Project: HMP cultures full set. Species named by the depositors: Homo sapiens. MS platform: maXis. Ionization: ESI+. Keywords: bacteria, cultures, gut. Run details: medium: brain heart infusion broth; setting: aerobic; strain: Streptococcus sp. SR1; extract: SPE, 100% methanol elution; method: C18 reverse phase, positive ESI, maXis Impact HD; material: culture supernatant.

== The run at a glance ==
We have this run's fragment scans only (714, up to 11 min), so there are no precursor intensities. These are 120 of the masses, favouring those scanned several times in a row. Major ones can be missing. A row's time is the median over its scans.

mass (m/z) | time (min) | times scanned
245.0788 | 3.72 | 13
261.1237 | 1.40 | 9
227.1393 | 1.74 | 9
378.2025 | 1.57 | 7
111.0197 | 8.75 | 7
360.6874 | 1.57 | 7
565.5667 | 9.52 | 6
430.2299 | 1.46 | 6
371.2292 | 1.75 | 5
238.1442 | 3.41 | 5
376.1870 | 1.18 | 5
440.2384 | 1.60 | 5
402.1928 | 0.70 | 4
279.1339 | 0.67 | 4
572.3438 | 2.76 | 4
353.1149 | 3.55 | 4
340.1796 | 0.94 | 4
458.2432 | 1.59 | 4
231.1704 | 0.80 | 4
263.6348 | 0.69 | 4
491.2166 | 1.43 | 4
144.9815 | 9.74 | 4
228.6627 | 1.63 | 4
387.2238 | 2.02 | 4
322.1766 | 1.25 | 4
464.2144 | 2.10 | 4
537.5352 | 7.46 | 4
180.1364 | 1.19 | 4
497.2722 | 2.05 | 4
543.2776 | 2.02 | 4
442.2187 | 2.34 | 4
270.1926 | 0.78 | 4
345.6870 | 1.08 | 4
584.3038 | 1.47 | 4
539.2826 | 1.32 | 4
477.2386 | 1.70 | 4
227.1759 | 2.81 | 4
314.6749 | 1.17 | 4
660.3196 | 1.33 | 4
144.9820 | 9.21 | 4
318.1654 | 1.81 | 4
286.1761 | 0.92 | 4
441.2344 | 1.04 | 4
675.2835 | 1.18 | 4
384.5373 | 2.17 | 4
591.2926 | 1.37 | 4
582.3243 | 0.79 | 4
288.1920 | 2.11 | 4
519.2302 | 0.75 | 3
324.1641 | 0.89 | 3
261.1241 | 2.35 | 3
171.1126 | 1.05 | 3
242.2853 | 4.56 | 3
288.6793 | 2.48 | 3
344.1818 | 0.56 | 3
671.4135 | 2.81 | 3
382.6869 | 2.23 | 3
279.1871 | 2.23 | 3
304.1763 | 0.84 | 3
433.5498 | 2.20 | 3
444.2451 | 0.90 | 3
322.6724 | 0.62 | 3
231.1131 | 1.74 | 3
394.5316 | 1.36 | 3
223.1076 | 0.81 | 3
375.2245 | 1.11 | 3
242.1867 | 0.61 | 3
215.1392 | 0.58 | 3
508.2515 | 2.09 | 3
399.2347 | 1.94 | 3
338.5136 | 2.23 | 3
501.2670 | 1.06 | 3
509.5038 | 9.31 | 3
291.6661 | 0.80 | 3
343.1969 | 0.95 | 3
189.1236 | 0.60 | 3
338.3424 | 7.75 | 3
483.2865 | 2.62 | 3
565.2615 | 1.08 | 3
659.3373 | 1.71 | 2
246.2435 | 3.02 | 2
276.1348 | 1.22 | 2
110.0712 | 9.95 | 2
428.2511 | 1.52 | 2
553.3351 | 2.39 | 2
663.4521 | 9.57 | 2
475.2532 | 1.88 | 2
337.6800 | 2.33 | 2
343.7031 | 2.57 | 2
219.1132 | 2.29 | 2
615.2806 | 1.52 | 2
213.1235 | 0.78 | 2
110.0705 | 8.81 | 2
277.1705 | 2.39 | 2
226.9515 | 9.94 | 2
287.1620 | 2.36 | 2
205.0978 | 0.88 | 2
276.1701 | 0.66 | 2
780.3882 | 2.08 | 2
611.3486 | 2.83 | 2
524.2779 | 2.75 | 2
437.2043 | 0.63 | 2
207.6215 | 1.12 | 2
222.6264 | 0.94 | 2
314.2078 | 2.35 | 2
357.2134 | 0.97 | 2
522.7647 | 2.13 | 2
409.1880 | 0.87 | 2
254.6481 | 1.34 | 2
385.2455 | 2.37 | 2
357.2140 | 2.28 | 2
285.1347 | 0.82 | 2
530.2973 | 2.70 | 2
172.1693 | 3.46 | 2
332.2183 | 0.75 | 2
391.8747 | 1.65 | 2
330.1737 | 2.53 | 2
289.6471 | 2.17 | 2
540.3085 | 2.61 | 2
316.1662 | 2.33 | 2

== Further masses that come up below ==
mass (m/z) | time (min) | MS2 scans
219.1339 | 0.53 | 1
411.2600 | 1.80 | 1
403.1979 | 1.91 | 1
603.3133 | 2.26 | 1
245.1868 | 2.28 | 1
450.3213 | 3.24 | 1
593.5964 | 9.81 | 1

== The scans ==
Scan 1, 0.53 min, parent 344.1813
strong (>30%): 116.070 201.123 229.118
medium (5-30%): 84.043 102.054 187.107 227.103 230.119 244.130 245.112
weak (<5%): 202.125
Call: [M+H]+ of C15H25N3O6; a weak lead is Val-Glu-Pro, CC(C)C(N)C(=O)NC(CCC(=O)O)C(=O)N1CCCC1C(=O)O or something close to it. Confidence 0.65. Likely class: Carboxylic acids and derivatives.
Assigned peaks: 245.112: C10H17N2O5+; 229.118: C10H17N2O4+; 227.103: C10H15N2O4+; 201.123: C9H17N2O3+; 187.107: C8H15N2O3+; 116.070: C5H10NO2+; 102.054: C4H8NO2+; 84.043: C4H6NO+

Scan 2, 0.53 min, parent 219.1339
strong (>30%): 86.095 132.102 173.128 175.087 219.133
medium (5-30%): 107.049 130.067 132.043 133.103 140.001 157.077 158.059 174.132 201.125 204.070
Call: [M+H]+ of C9H18N2O4; a weak lead is Serylleucine, CC(C)CC(NC(=O)C(N)CO)C(=O)O or something close to it. Confidence 0.65. Likely class: Carboxylic acids and derivatives. A better scan would help confirm this.
Ranked candidates for C9H18N2O4 [M+H]+: Serylleucine, CC(C)CC(NC(=O)C(N)CO)C(=O)O, p=0.21; Ser-Ile, CCC(C)C(NC(=O)C(N)CO)C(=O)O, p=0.03; not listed, p=0.76
Assigned peaks: 219.133: C9H19N2O4+ (precursor); 173.128: C8H17N2O2+; 132.102: C6H14NO2+; 107.049: C7H7O+

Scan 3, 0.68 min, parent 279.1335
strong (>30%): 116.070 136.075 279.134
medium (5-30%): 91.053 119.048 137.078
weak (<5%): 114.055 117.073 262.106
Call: C14H18N2O4, seen as [M+H]+. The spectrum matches tyrosyl-proline, NC(Cc1ccc(O)cc1)C(=O)N1CCCC1C(=O)O (MSI level 2). Belongs to Organic acids and derivatives / Carboxylic acids and derivatives.
Assigned peaks: 279.134: C14H19N2O4+ (precursor); 262.106: C14H16NO4+; 136.075: C8H10NO+ tyrosine immonium; 119.048: C8H7O+; 116.070: C5H10NO2+ (piece *N1CCCC1C(=O)O); 114.055: C5H8NO2+ (piece *N1CCCC1C(=O)O); 91.053: C7H7+ benzyl/tropylium

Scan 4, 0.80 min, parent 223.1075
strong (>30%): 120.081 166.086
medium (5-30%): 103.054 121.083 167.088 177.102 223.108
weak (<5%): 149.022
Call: [M+H]+, C11H14N2O3, NCC(=O)NC(Cc1ccccc1)C(=O)O, Glycyl-L-phenylalanine [level 2]. Compound class: Carboxylic acids and derivatives.
Assigned peaks: 223.108: C11H15N2O3+ (precursor); 177.102: C10H13N2O+; 166.086: C9H12NO2+ (piece *NC(Cc1ccccc1)C(=O)O); 120.081: C8H10N+ phenylalanine immonium; 103.054: C8H7+

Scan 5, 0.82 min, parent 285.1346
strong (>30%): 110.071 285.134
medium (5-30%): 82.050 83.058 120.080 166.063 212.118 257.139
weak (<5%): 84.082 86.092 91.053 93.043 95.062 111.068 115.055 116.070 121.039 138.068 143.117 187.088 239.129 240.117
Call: [M+H]+ of C15H16N4O2; a weak lead is CYCLO(-HIS-PHE), O=C1NC(Cc2cnc[nH]2)C(=O)NC1Cc1ccccc1 or something close to it. Confidence 0.69. Likely class: Carboxylic acids and derivatives.
Assigned peaks: 285.134: C15H17N4O2+ (precursor); 257.139: C14H17N4O+; 239.129: C14H15N4+; 212.118: C13H14N3+; 121.039: C6H5N2O+; 120.080: C8H10N+; 116.070: C5H10NO2+; 115.055: C9H7+; 110.071: C5H8N3+; 93.043: C5H5N2+; 91.053: C7H7+

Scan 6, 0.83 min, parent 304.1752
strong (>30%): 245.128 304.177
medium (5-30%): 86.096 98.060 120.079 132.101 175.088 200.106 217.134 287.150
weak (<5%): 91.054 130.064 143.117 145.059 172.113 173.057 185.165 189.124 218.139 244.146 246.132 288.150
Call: Likely N=C(N)NCCCC1NC(=O)C(Cc2ccccc2)NC1=O or a close isomer (C15H21N5O2, [M+H]+). Confidence 0.73.
Assigned peaks: 304.177: C15H22N5O2+ (precursor); 287.150: C15H19N4O2+; 245.128: C14H17N2O2+; 217.134: C13H17N2O+; 200.106: C13H14NO+; 173.057: C9H7N3O+•; 143.117: C7H15N2O+; 132.101: C6H14NO2+; 130.064: C9H8N+; 98.060: C5H8NO+; 91.054: C7H7+; 86.096: C5H12N+

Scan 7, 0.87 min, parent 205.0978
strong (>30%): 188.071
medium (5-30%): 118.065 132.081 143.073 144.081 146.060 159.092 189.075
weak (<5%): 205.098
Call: Neutral formula C11H12N2O2 ([M+H]+); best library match Tryptophan, SMILES NC(Cc1c[nH]c2ccccc12)C(=O)O. The isomer O=C(O)CNCc1c[nH]c2ccccc12 fits about as well.
Assigned peaks: 205.098: C11H13N2O2+ (precursor); 188.071: C11H10NO2+; 159.092: C10H11N2+; 146.060: C9H8NO+; 144.081: C10H10N+; 132.081: C9H10N+; 118.065: C8H8N+

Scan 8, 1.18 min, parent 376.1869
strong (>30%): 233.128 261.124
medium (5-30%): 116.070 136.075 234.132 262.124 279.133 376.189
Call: Likely Pro-Tyr-Pro, O=C(NC(Cc1ccc(O)cc1)C(=O)N1CCCC1C(=O)O)C1CCCN1 or a close isomer (C19H25N3O5, [M+H]+). Confidence 0.74.
Assigned peaks: 376.189: C19H26N3O5+ (precursor); 279.133: C14H19N2O4+; 262.124: C18H16NO+; 261.124: C14H17N2O3+; 233.128: C13H17N2O2+; 136.075: C8H10NO+; 116.070: C5H10NO2+

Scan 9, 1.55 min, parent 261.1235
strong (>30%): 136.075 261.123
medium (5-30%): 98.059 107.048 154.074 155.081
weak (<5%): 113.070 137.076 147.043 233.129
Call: [M+H]+ of C14H16N2O3. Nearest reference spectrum cyclo(tyrosyl-prolyl), O=C1C(Cc2ccc(O)cc2)N=C(O)C2CCCN12; the fit is partial, so an isomer is as likely. Class: Organic acids and derivatives / Carboxylic acids and derivatives.
Assigned peaks: 261.123: C14H17N2O3+ (precursor); 233.129: C13H17N2O2+; 155.081: C7H11N2O2+; 154.074: C7H10N2O2+•; 147.043: C9H7O2+; 136.075: C8H10NO+; 113.070: C5H9N2O+; 107.048: C7H7O+; 98.059: C5H8NO+

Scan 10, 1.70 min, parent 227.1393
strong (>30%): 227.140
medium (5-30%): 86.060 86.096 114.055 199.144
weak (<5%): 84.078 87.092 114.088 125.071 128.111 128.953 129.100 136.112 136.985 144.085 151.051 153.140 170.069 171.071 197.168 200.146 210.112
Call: Level 3: C11H18N2O3 | [M+H]+ | cyclo(L-Leu-L-4-Hyp) or isomer | CC(C)CC1NC(=O)C2CC(O)CN2C1=O. (Organic acids and derivatives / Carboxylic acids and derivatives).
Assigned peaks: 227.140: C11H19N2O3+ (precursor); 210.112: C11H16NO3+; 199.144: C10H19N2O2+; 170.069: C7H10N2O3+•; 136.112: C9H14N+; 114.055: C5H8NO2+; 86.096: C5H12N+; 86.060: C4H8NO+

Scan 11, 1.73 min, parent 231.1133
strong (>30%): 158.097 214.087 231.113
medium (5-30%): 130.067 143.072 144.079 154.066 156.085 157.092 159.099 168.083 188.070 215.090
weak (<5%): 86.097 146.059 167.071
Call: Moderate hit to Tetrahydroharman-3-carboxylic acid, CC1NC(C(=O)O)Cc2c1[nH]c1ccccc21; C13H14N2O2 as [M+H]+. The formula is firmer than the structure. Compound class: Harmala alkaloids.
Assigned peaks: 231.113: C13H15N2O2+ (precursor); 214.087: C13H12NO2+; 188.070: C11H10NO2+; 158.097: C11H12N+; 154.066: C11H8N+; 146.059: C9H8NO+; 143.072: C10H9N+•

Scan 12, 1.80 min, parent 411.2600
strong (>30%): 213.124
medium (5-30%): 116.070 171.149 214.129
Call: Likely CC(C)C(N)C(=O)NC(C(=O)N1CCCC1C(=O)N1CCCC1C(=O)O)C(C)C or a close isomer (C20H34N4O5, [M+H]+). Confidence 0.74. Likely class: Polypeptides.
Assigned peaks: 213.124: C10H17N2O3+; 171.149: C9H19N2O+; 116.070: C5H10NO2+

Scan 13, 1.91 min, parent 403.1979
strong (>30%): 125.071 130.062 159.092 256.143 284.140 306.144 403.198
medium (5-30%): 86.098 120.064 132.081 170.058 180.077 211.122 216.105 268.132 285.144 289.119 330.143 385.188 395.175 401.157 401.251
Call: [M+H]+ of C20H26N4O5; a weak lead is CC(O)C(NC(=O)C(Cc1c[nH]c2ccccc12)NC(=O)C1CCCN1)C(=O)O or something close to it. Confidence 0.63. Likely class: Carboxylic acids and derivatives.
Assigned peaks: 403.198: C20H27N4O5+ (precursor); 385.188: C20H25N4O4+; 330.143: C17H20N3O4+; 306.144: C15H20N3O4+; 289.119: C15H17N2O4+; 268.132: C17H18NO2+; 256.143: C15H18N3O+; 211.122: C14H15N2+; 159.092: C10H11N2+; 132.081: C9H10N+; 125.071: C6H9N2O+

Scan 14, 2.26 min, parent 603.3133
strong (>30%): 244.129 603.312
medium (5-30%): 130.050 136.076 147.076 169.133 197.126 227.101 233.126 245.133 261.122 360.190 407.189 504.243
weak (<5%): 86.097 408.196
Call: Likely CC(C)C(N)C(=O)N1CCCC1C(=O)NC(Cc1ccc(O)cc1)C(=O)N1CCCC1C(=O)NC(CCC(N)=O)C(=O)O or a close isomer (C29H42N6O8, [M+H]+). Confidence 0.76. Likely class: Polypeptides.
Assigned peaks: 603.312: C29H43N6O8+ (precursor); 504.243: C24H34N5O7+; 360.190: C19H26N3O4+; 261.122: C14H17N2O3+; 244.129: C10H18N3O4+; 227.101: C10H15N2O4+; 197.126: C8H15N5O+•; 169.133: C9H17N2O+; 147.076: C5H11N2O3+; 136.076: C8H10NO+; 130.050: C5H8NO3+; 86.097: C5H12N+

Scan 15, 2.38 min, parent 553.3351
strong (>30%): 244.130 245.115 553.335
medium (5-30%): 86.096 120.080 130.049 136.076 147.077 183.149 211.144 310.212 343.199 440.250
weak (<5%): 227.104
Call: [M+H]+ of C26H44N6O7; a weak lead is CC(C)CC(N)C(=O)N1CCCC1C(=O)NC(C(=O)N1CCCC1C(=O)NC(CCC(N)=O)C(=O)O)C(C)C or something close to it. Confidence 0.58.
Assigned peaks: 553.335: C26H45N6O7+ (precursor); 343.199: C20H27N2O3+; 310.212: C16H28N3O3+; 227.104: C11H11N6+; 211.144: C11H19N2O2+; 183.149: C10H19N2O+; 147.077: C5H11N2O3+; 136.076: C8H10NO+; 130.049: C5H8NO3+; 120.080: C8H10N+; 86.096: C5H12N+

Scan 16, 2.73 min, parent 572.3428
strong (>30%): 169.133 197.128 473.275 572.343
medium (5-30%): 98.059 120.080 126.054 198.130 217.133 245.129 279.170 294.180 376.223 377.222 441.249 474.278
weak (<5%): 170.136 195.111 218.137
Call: [M+H]+ of C30H45N5O6; a weak lead is CC(C)CC(NC(=O)C(Cc1ccccc1)NC(=O)C1CCCN1C(=O)C1CCCN1C(=O)C(N)C(C)C)C(=O)O or something close to it. Confidence 0.55. Likely class: Polypeptides.
Assigned peaks: 572.343: C30H46N5O6+ (precursor); 473.275: C25H37N4O5+; 441.249: C24H33N4O4+; 377.222: C24H29N2O2+; 376.223: C20H30N3O4+; 294.180: C15H24N3O3+; 279.170: C15H23N2O3+; 245.129: C14H17N2O2+; 217.133: C13H17N2O+; 197.128: C10H17N2O2+; 169.133: C9H17N2O+; 126.054: C6H8NO2+; 120.080: C8H10N+

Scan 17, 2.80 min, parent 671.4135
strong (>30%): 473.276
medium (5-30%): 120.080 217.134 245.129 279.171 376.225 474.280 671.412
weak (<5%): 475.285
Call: [M+H]+ of C35H54N6O7; a weak lead is CC(C)CC(NC(=O)C(Cc1ccccc1)NC(=O)C1CCCN1C(=O)C1CCCN1C(=O)C(NC(=O)C(N)C(C)C)C(C)C)C(=O)O or something close to it. Confidence 0.58. Likely class: Polypeptides.
Assigned peaks: 671.412: C35H55N6O7+ (precursor); 473.276: C25H37N4O5+; 279.171: C15H23N2O3+; 245.129: C14H17N2O2+; 217.134: C13H17N2O+; 120.080: C8H10N+

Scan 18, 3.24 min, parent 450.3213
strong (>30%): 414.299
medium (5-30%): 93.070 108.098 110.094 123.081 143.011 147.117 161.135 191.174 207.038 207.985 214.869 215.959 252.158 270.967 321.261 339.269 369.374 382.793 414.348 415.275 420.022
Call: [M+H]+ of C26H43NO5; a weak lead is Glycohyodeoxycholic acid, CC(CCC(=O)NCC(=O)O)C1CCC2C3CC(O)C4CC(O)CCC4(C)C3CCC12C or something close to it.

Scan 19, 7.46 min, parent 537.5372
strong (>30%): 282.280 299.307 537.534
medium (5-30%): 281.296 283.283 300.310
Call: [M+H]+ of C34H68N2O2; a weak lead is N-[2-(hexadecanoylamino)ethyl]hexadecanamide, CCCCCCCCCCCCCCCC(=O)NCCNC(=O)CCCCCCCCCCCCCCC or something close to it. Confidence 0.66. Likely class: Fatty Acyls.
Assigned peaks: 537.534: C34H69N2O2+ (precursor); 299.307: C18H39N2O+; 282.280: C18H36NO+; 281.296: C18H37N2+

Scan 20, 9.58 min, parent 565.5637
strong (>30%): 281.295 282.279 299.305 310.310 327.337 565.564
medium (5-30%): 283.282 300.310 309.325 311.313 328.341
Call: Likely N-[2-(hexadecanoylamino)ethyl]octadecanamide, CCCCCCCCCCCCCCCCCC(=O)NCCNC(=O)CCCCCCCCCCCCCCC or a close isomer (C36H72N2O2, [M+H]+). Confidence 0.73. Likely class: Fatty Acyls.
Assigned peaks: 565.564: C36H73N2O2+ (precursor); 327.337: C20H43N2O+; 310.310: C20H40NO+; 309.325: C20H41N2+; 299.305: C18H39N2O+; 282.279: C18H36NO+; 281.295: C18H37N2+

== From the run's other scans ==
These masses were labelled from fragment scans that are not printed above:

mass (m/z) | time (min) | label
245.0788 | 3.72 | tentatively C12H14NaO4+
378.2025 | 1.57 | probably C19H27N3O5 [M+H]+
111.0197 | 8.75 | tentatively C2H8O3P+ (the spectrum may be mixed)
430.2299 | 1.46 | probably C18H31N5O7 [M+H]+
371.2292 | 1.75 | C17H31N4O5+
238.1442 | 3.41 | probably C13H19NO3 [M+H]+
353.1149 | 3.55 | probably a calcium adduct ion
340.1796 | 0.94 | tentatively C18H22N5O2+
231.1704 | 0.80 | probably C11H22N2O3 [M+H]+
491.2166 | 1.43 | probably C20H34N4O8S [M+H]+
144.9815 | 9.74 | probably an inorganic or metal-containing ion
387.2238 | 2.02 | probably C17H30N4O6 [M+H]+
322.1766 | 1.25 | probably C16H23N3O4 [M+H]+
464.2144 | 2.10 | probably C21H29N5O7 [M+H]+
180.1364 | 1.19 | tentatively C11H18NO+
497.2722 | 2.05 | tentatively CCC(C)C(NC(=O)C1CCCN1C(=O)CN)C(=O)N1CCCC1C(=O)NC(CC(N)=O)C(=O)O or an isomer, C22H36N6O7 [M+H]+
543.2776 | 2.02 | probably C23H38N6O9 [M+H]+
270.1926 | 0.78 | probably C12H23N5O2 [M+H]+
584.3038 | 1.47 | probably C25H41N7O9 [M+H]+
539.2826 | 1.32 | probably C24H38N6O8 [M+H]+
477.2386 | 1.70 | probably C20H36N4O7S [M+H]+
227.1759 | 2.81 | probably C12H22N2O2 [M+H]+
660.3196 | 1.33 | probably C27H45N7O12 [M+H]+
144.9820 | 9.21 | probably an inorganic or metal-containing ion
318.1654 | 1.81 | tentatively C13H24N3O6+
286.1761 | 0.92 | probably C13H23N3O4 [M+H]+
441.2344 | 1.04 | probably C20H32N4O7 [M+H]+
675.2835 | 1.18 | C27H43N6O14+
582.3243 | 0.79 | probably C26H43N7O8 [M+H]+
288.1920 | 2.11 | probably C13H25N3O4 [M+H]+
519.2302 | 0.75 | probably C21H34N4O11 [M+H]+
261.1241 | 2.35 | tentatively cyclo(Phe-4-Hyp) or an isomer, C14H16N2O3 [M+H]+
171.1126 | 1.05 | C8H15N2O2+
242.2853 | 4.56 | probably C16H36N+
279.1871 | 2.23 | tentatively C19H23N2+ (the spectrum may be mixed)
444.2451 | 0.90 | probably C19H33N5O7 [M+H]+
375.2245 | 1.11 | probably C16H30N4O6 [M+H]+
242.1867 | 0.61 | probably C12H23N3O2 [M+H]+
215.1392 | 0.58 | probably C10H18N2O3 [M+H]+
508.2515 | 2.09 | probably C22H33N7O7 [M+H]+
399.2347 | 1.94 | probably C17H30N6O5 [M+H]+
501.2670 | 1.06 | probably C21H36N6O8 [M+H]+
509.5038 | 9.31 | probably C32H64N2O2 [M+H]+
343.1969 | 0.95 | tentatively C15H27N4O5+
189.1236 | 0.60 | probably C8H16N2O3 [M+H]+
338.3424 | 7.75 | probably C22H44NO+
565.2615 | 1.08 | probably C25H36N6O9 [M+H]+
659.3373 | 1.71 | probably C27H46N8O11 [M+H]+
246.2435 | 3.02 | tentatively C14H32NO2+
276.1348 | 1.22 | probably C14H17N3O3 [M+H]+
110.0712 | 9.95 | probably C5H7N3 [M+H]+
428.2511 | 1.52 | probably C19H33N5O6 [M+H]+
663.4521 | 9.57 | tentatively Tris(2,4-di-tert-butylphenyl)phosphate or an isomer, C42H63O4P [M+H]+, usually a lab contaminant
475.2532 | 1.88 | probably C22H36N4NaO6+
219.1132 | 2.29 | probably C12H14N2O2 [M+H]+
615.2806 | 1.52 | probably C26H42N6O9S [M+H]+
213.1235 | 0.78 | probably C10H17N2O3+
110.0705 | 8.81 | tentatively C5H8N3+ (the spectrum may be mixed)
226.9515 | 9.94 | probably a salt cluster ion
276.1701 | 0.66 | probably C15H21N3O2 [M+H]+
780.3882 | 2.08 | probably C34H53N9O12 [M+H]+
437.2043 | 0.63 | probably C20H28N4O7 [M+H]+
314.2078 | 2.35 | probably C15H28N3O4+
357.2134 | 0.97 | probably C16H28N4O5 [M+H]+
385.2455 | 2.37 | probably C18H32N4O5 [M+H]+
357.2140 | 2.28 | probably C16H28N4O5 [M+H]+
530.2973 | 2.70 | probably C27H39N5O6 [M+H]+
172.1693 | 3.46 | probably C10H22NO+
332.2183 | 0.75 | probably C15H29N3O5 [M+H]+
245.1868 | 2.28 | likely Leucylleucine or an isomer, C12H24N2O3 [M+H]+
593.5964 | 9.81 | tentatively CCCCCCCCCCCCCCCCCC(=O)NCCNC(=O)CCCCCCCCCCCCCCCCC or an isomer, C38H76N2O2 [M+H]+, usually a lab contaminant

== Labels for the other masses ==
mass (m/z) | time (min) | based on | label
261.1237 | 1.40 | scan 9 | tentatively cyclo(tyrosyl-prolyl) or an isomer, C14H16N2O3 [M+H]+
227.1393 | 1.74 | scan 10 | tentatively cyclo(L-Leu-L-4-Hyp) or an isomer, C11H18N2O3 [M+H]+
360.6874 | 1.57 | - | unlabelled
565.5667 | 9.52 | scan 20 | likely N-[2-(hexadecanoylamino)ethyl]octadecanamide or an isomer, C36H72N2O2 [M+H]+, usually a lab contaminant
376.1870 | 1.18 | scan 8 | likely Pro-Tyr-Pro or an isomer, C19H25N3O5 [M+H]+
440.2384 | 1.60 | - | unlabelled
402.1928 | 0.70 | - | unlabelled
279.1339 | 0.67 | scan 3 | putatively tyrosyl-proline, C14H18N2O4 [M+H]+
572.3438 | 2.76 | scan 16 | tentatively CC(C)CC(NC(=O)C(Cc1ccccc1)NC(=O)C1CCCN1C(=O)C1CCCN1C(=O)C(N)C(C)C)C(=O)O or an isomer, C30H45N5O6 [M+H]+
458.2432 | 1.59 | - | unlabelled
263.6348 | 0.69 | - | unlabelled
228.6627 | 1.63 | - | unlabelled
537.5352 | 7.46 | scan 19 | tentatively N-[2-(hexadecanoylamino)ethyl]hexadecanamide or an isomer, C34H68N2O2 [M+H]+, usually a lab contaminant
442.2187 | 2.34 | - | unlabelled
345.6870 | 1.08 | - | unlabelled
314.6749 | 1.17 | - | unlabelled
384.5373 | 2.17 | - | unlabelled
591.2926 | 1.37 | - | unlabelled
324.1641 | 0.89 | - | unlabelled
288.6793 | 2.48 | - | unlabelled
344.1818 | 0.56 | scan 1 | tentatively Val-Glu-Pro or an isomer, C15H25N3O6 [M+H]+
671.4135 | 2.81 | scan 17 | tentatively CC(C)CC(NC(=O)C(Cc1ccccc1)NC(=O)C1CCCN1C(=O)C1CCCN1C(=O)C(NC(=O)C(N)C(C)C)C(C)C)C(=O)O or an isomer, C35H54N6O7 [M+H]+
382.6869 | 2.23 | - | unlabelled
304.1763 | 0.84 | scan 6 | likely N=C(N)NCCCC1NC(=O)C(Cc2ccccc2)NC1=O or an isomer, C15H21N5O2 [M+H]+
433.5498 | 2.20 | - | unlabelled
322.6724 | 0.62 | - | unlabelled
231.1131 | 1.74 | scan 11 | tentatively Tetrahydroharman-3-carboxylic acid or an isomer, C13H14N2O2 [M+H]+
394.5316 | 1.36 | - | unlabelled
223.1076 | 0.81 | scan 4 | putatively Glycyl-L-phenylalanine, C11H14N2O3 [M+H]+
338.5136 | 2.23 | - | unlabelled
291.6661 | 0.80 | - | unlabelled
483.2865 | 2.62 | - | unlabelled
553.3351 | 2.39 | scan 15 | tentatively CC(C)CC(N)C(=O)N1CCCC1C(=O)NC(C(=O)N1CCCC1C(=O)NC(CCC(N)=O)C(=O)O)C(C)C or an isomer, C26H44N6O7 [M+H]+
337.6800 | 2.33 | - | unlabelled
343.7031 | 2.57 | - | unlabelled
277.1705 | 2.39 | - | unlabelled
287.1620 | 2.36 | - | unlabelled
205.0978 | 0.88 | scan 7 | putatively Tryptophan or an isomer, C11H12N2O2 [M+H]+
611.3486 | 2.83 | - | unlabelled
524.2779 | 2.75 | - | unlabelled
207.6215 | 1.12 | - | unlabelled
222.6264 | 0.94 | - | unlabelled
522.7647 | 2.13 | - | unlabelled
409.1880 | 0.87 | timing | probably [2M+H]+ of the molecule that gives 205.0978 (putatively Tryptophan or an isomer)
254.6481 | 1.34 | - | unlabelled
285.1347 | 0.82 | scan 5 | tentatively CYCLO(-HIS-PHE) or an isomer, C15H16N4O2 [M+H]+
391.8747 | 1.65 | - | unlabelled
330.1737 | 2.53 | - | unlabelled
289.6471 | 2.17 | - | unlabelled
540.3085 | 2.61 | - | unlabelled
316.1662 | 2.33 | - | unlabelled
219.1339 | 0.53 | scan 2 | tentatively Serylleucine or an isomer, C9H18N2O4 [M+H]+
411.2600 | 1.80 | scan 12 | likely CC(C)C(N)C(=O)NC(C(=O)N1CCCC1C(=O)N1CCCC1C(=O)O)C(C)C or an isomer, C20H34N4O5 [M+H]+
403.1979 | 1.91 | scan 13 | tentatively CC(O)C(NC(=O)C(Cc1c[nH]c2ccccc12)NC(=O)C1CCCN1)C(=O)O or an isomer, C20H26N4O5 [M+H]+
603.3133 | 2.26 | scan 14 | likely CC(C)C(N)C(=O)N1CCCC1C(=O)NC(Cc1ccc(O)cc1)C(=O)N1CCCC1C(=O)NC(CCC(N)=O)C(=O)O or an isomer, C29H42N6O8 [M+H]+
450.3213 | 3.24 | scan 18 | tentatively Glycohyodeoxycholic acid or an isomer, C26H43NO5 [M+H]+

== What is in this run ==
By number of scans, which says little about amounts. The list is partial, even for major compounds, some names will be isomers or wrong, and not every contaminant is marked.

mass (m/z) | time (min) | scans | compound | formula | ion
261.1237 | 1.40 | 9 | tentatively cyclo(tyrosyl-prolyl) or an isomer | C14H16N2O3 | [M+H]+
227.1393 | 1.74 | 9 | tentatively cyclo(L-Leu-L-4-Hyp) or an isomer | C11H18N2O3 | [M+H]+
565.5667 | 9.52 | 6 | likely N-[2-(hexadecanoylamino)ethyl]octadecanamide or an isomer, usually a lab contaminant | C36H72N2O2 | [M+H]+
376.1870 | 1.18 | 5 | likely Pro-Tyr-Pro or an isomer | C19H25N3O5 | [M+H]+
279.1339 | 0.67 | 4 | putatively tyrosyl-proline | C14H18N2O4 | [M+H]+
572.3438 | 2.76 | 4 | tentatively CC(C)CC(NC(=O)C(Cc1ccccc1)NC(=O)C1CCCN1C(=O)C1CCCN1C(=O)C(N)C(C)C)C(=O)O or an isomer | C30H45N5O6 | [M+H]+
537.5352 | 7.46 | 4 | tentatively N-[2-(hexadecanoylamino)ethyl]hexadecanamide or an isomer, usually a lab contaminant | C34H68N2O2 | [M+H]+
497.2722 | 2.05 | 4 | tentatively CCC(C)C(NC(=O)C1CCCN1C(=O)CN)C(=O)N1CCCC1C(=O)NC(CC(N)=O)C(=O)O or an isomer | C22H36N6O7 | [M+H]+
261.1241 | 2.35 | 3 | tentatively cyclo(Phe-4-Hyp) or an isomer | C14H16N2O3 | [M+H]+
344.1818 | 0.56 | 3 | tentatively Val-Glu-Pro or an isomer | C15H25N3O6 | [M+H]+
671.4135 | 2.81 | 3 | tentatively CC(C)CC(NC(=O)C(Cc1ccccc1)NC(=O)C1CCCN1C(=O)C1CCCN1C(=O)C(NC(=O)C(N)C(C)C)C(C)C)C(=O)O or an isomer | C35H54N6O7 | [M+H]+
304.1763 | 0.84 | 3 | likely N=C(N)NCCCC1NC(=O)C(Cc2ccccc2)NC1=O or an isomer | C15H21N5O2 | [M+H]+
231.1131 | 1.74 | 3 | tentatively Tetrahydroharman-3-carboxylic acid or an isomer | C13H14N2O2 | [M+H]+
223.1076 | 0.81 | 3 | putatively Glycyl-L-phenylalanine | C11H14N2O3 | [M+H]+
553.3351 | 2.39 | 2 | tentatively CC(C)CC(N)C(=O)N1CCCC1C(=O)NC(C(=O)N1CCCC1C(=O)NC(CCC(N)=O)C(=O)O)C(C)C or an isomer | C26H44N6O7 | [M+H]+
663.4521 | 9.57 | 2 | tentatively Tris(2,4-di-tert-butylphenyl)phosphate or an isomer, usually a lab contaminant | C42H63O4P | [M+H]+
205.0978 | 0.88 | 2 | putatively Tryptophan or an isomer | C11H12N2O2 | [M+H]+
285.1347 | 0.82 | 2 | tentatively CYCLO(-HIS-PHE) or an isomer | C15H16N4O2 | [M+H]+
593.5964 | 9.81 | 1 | tentatively CCCCCCCCCCCCCCCCCC(=O)NCCNC(=O)CCCCCCCCCCCCCCCCC or an isomer, usually a lab contaminant | C38H76N2O2 | [M+H]+
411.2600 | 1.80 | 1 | likely CC(C)C(N)C(=O)NC(C(=O)N1CCCC1C(=O)N1CCCC1C(=O)O)C(C)C or an isomer | C20H34N4O5 | [M+H]+
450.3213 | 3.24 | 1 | tentatively Glycohyodeoxycholic acid or an isomer | C26H43NO5 | [M+H]+
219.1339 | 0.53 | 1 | tentatively Serylleucine or an isomer | C9H18N2O4 | [M+H]+
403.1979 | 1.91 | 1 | tentatively CC(O)C(NC(=O)C(Cc1c[nH]c2ccccc12)NC(=O)C1CCCN1)C(=O)O or an isomer | C20H26N4O5 | [M+H]+
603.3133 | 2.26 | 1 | likely CC(C)C(N)C(=O)N1CCCC1C(=O)NC(Cc1ccc(O)cc1)C(=O)N1CCCC1C(=O)NC(CCC(N)=O)C(=O)O or an isomer | C29H42N6O8 | [M+H]+
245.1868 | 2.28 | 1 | likely Leucylleucine or an isomer | C12H24N2O3 | [M+H]+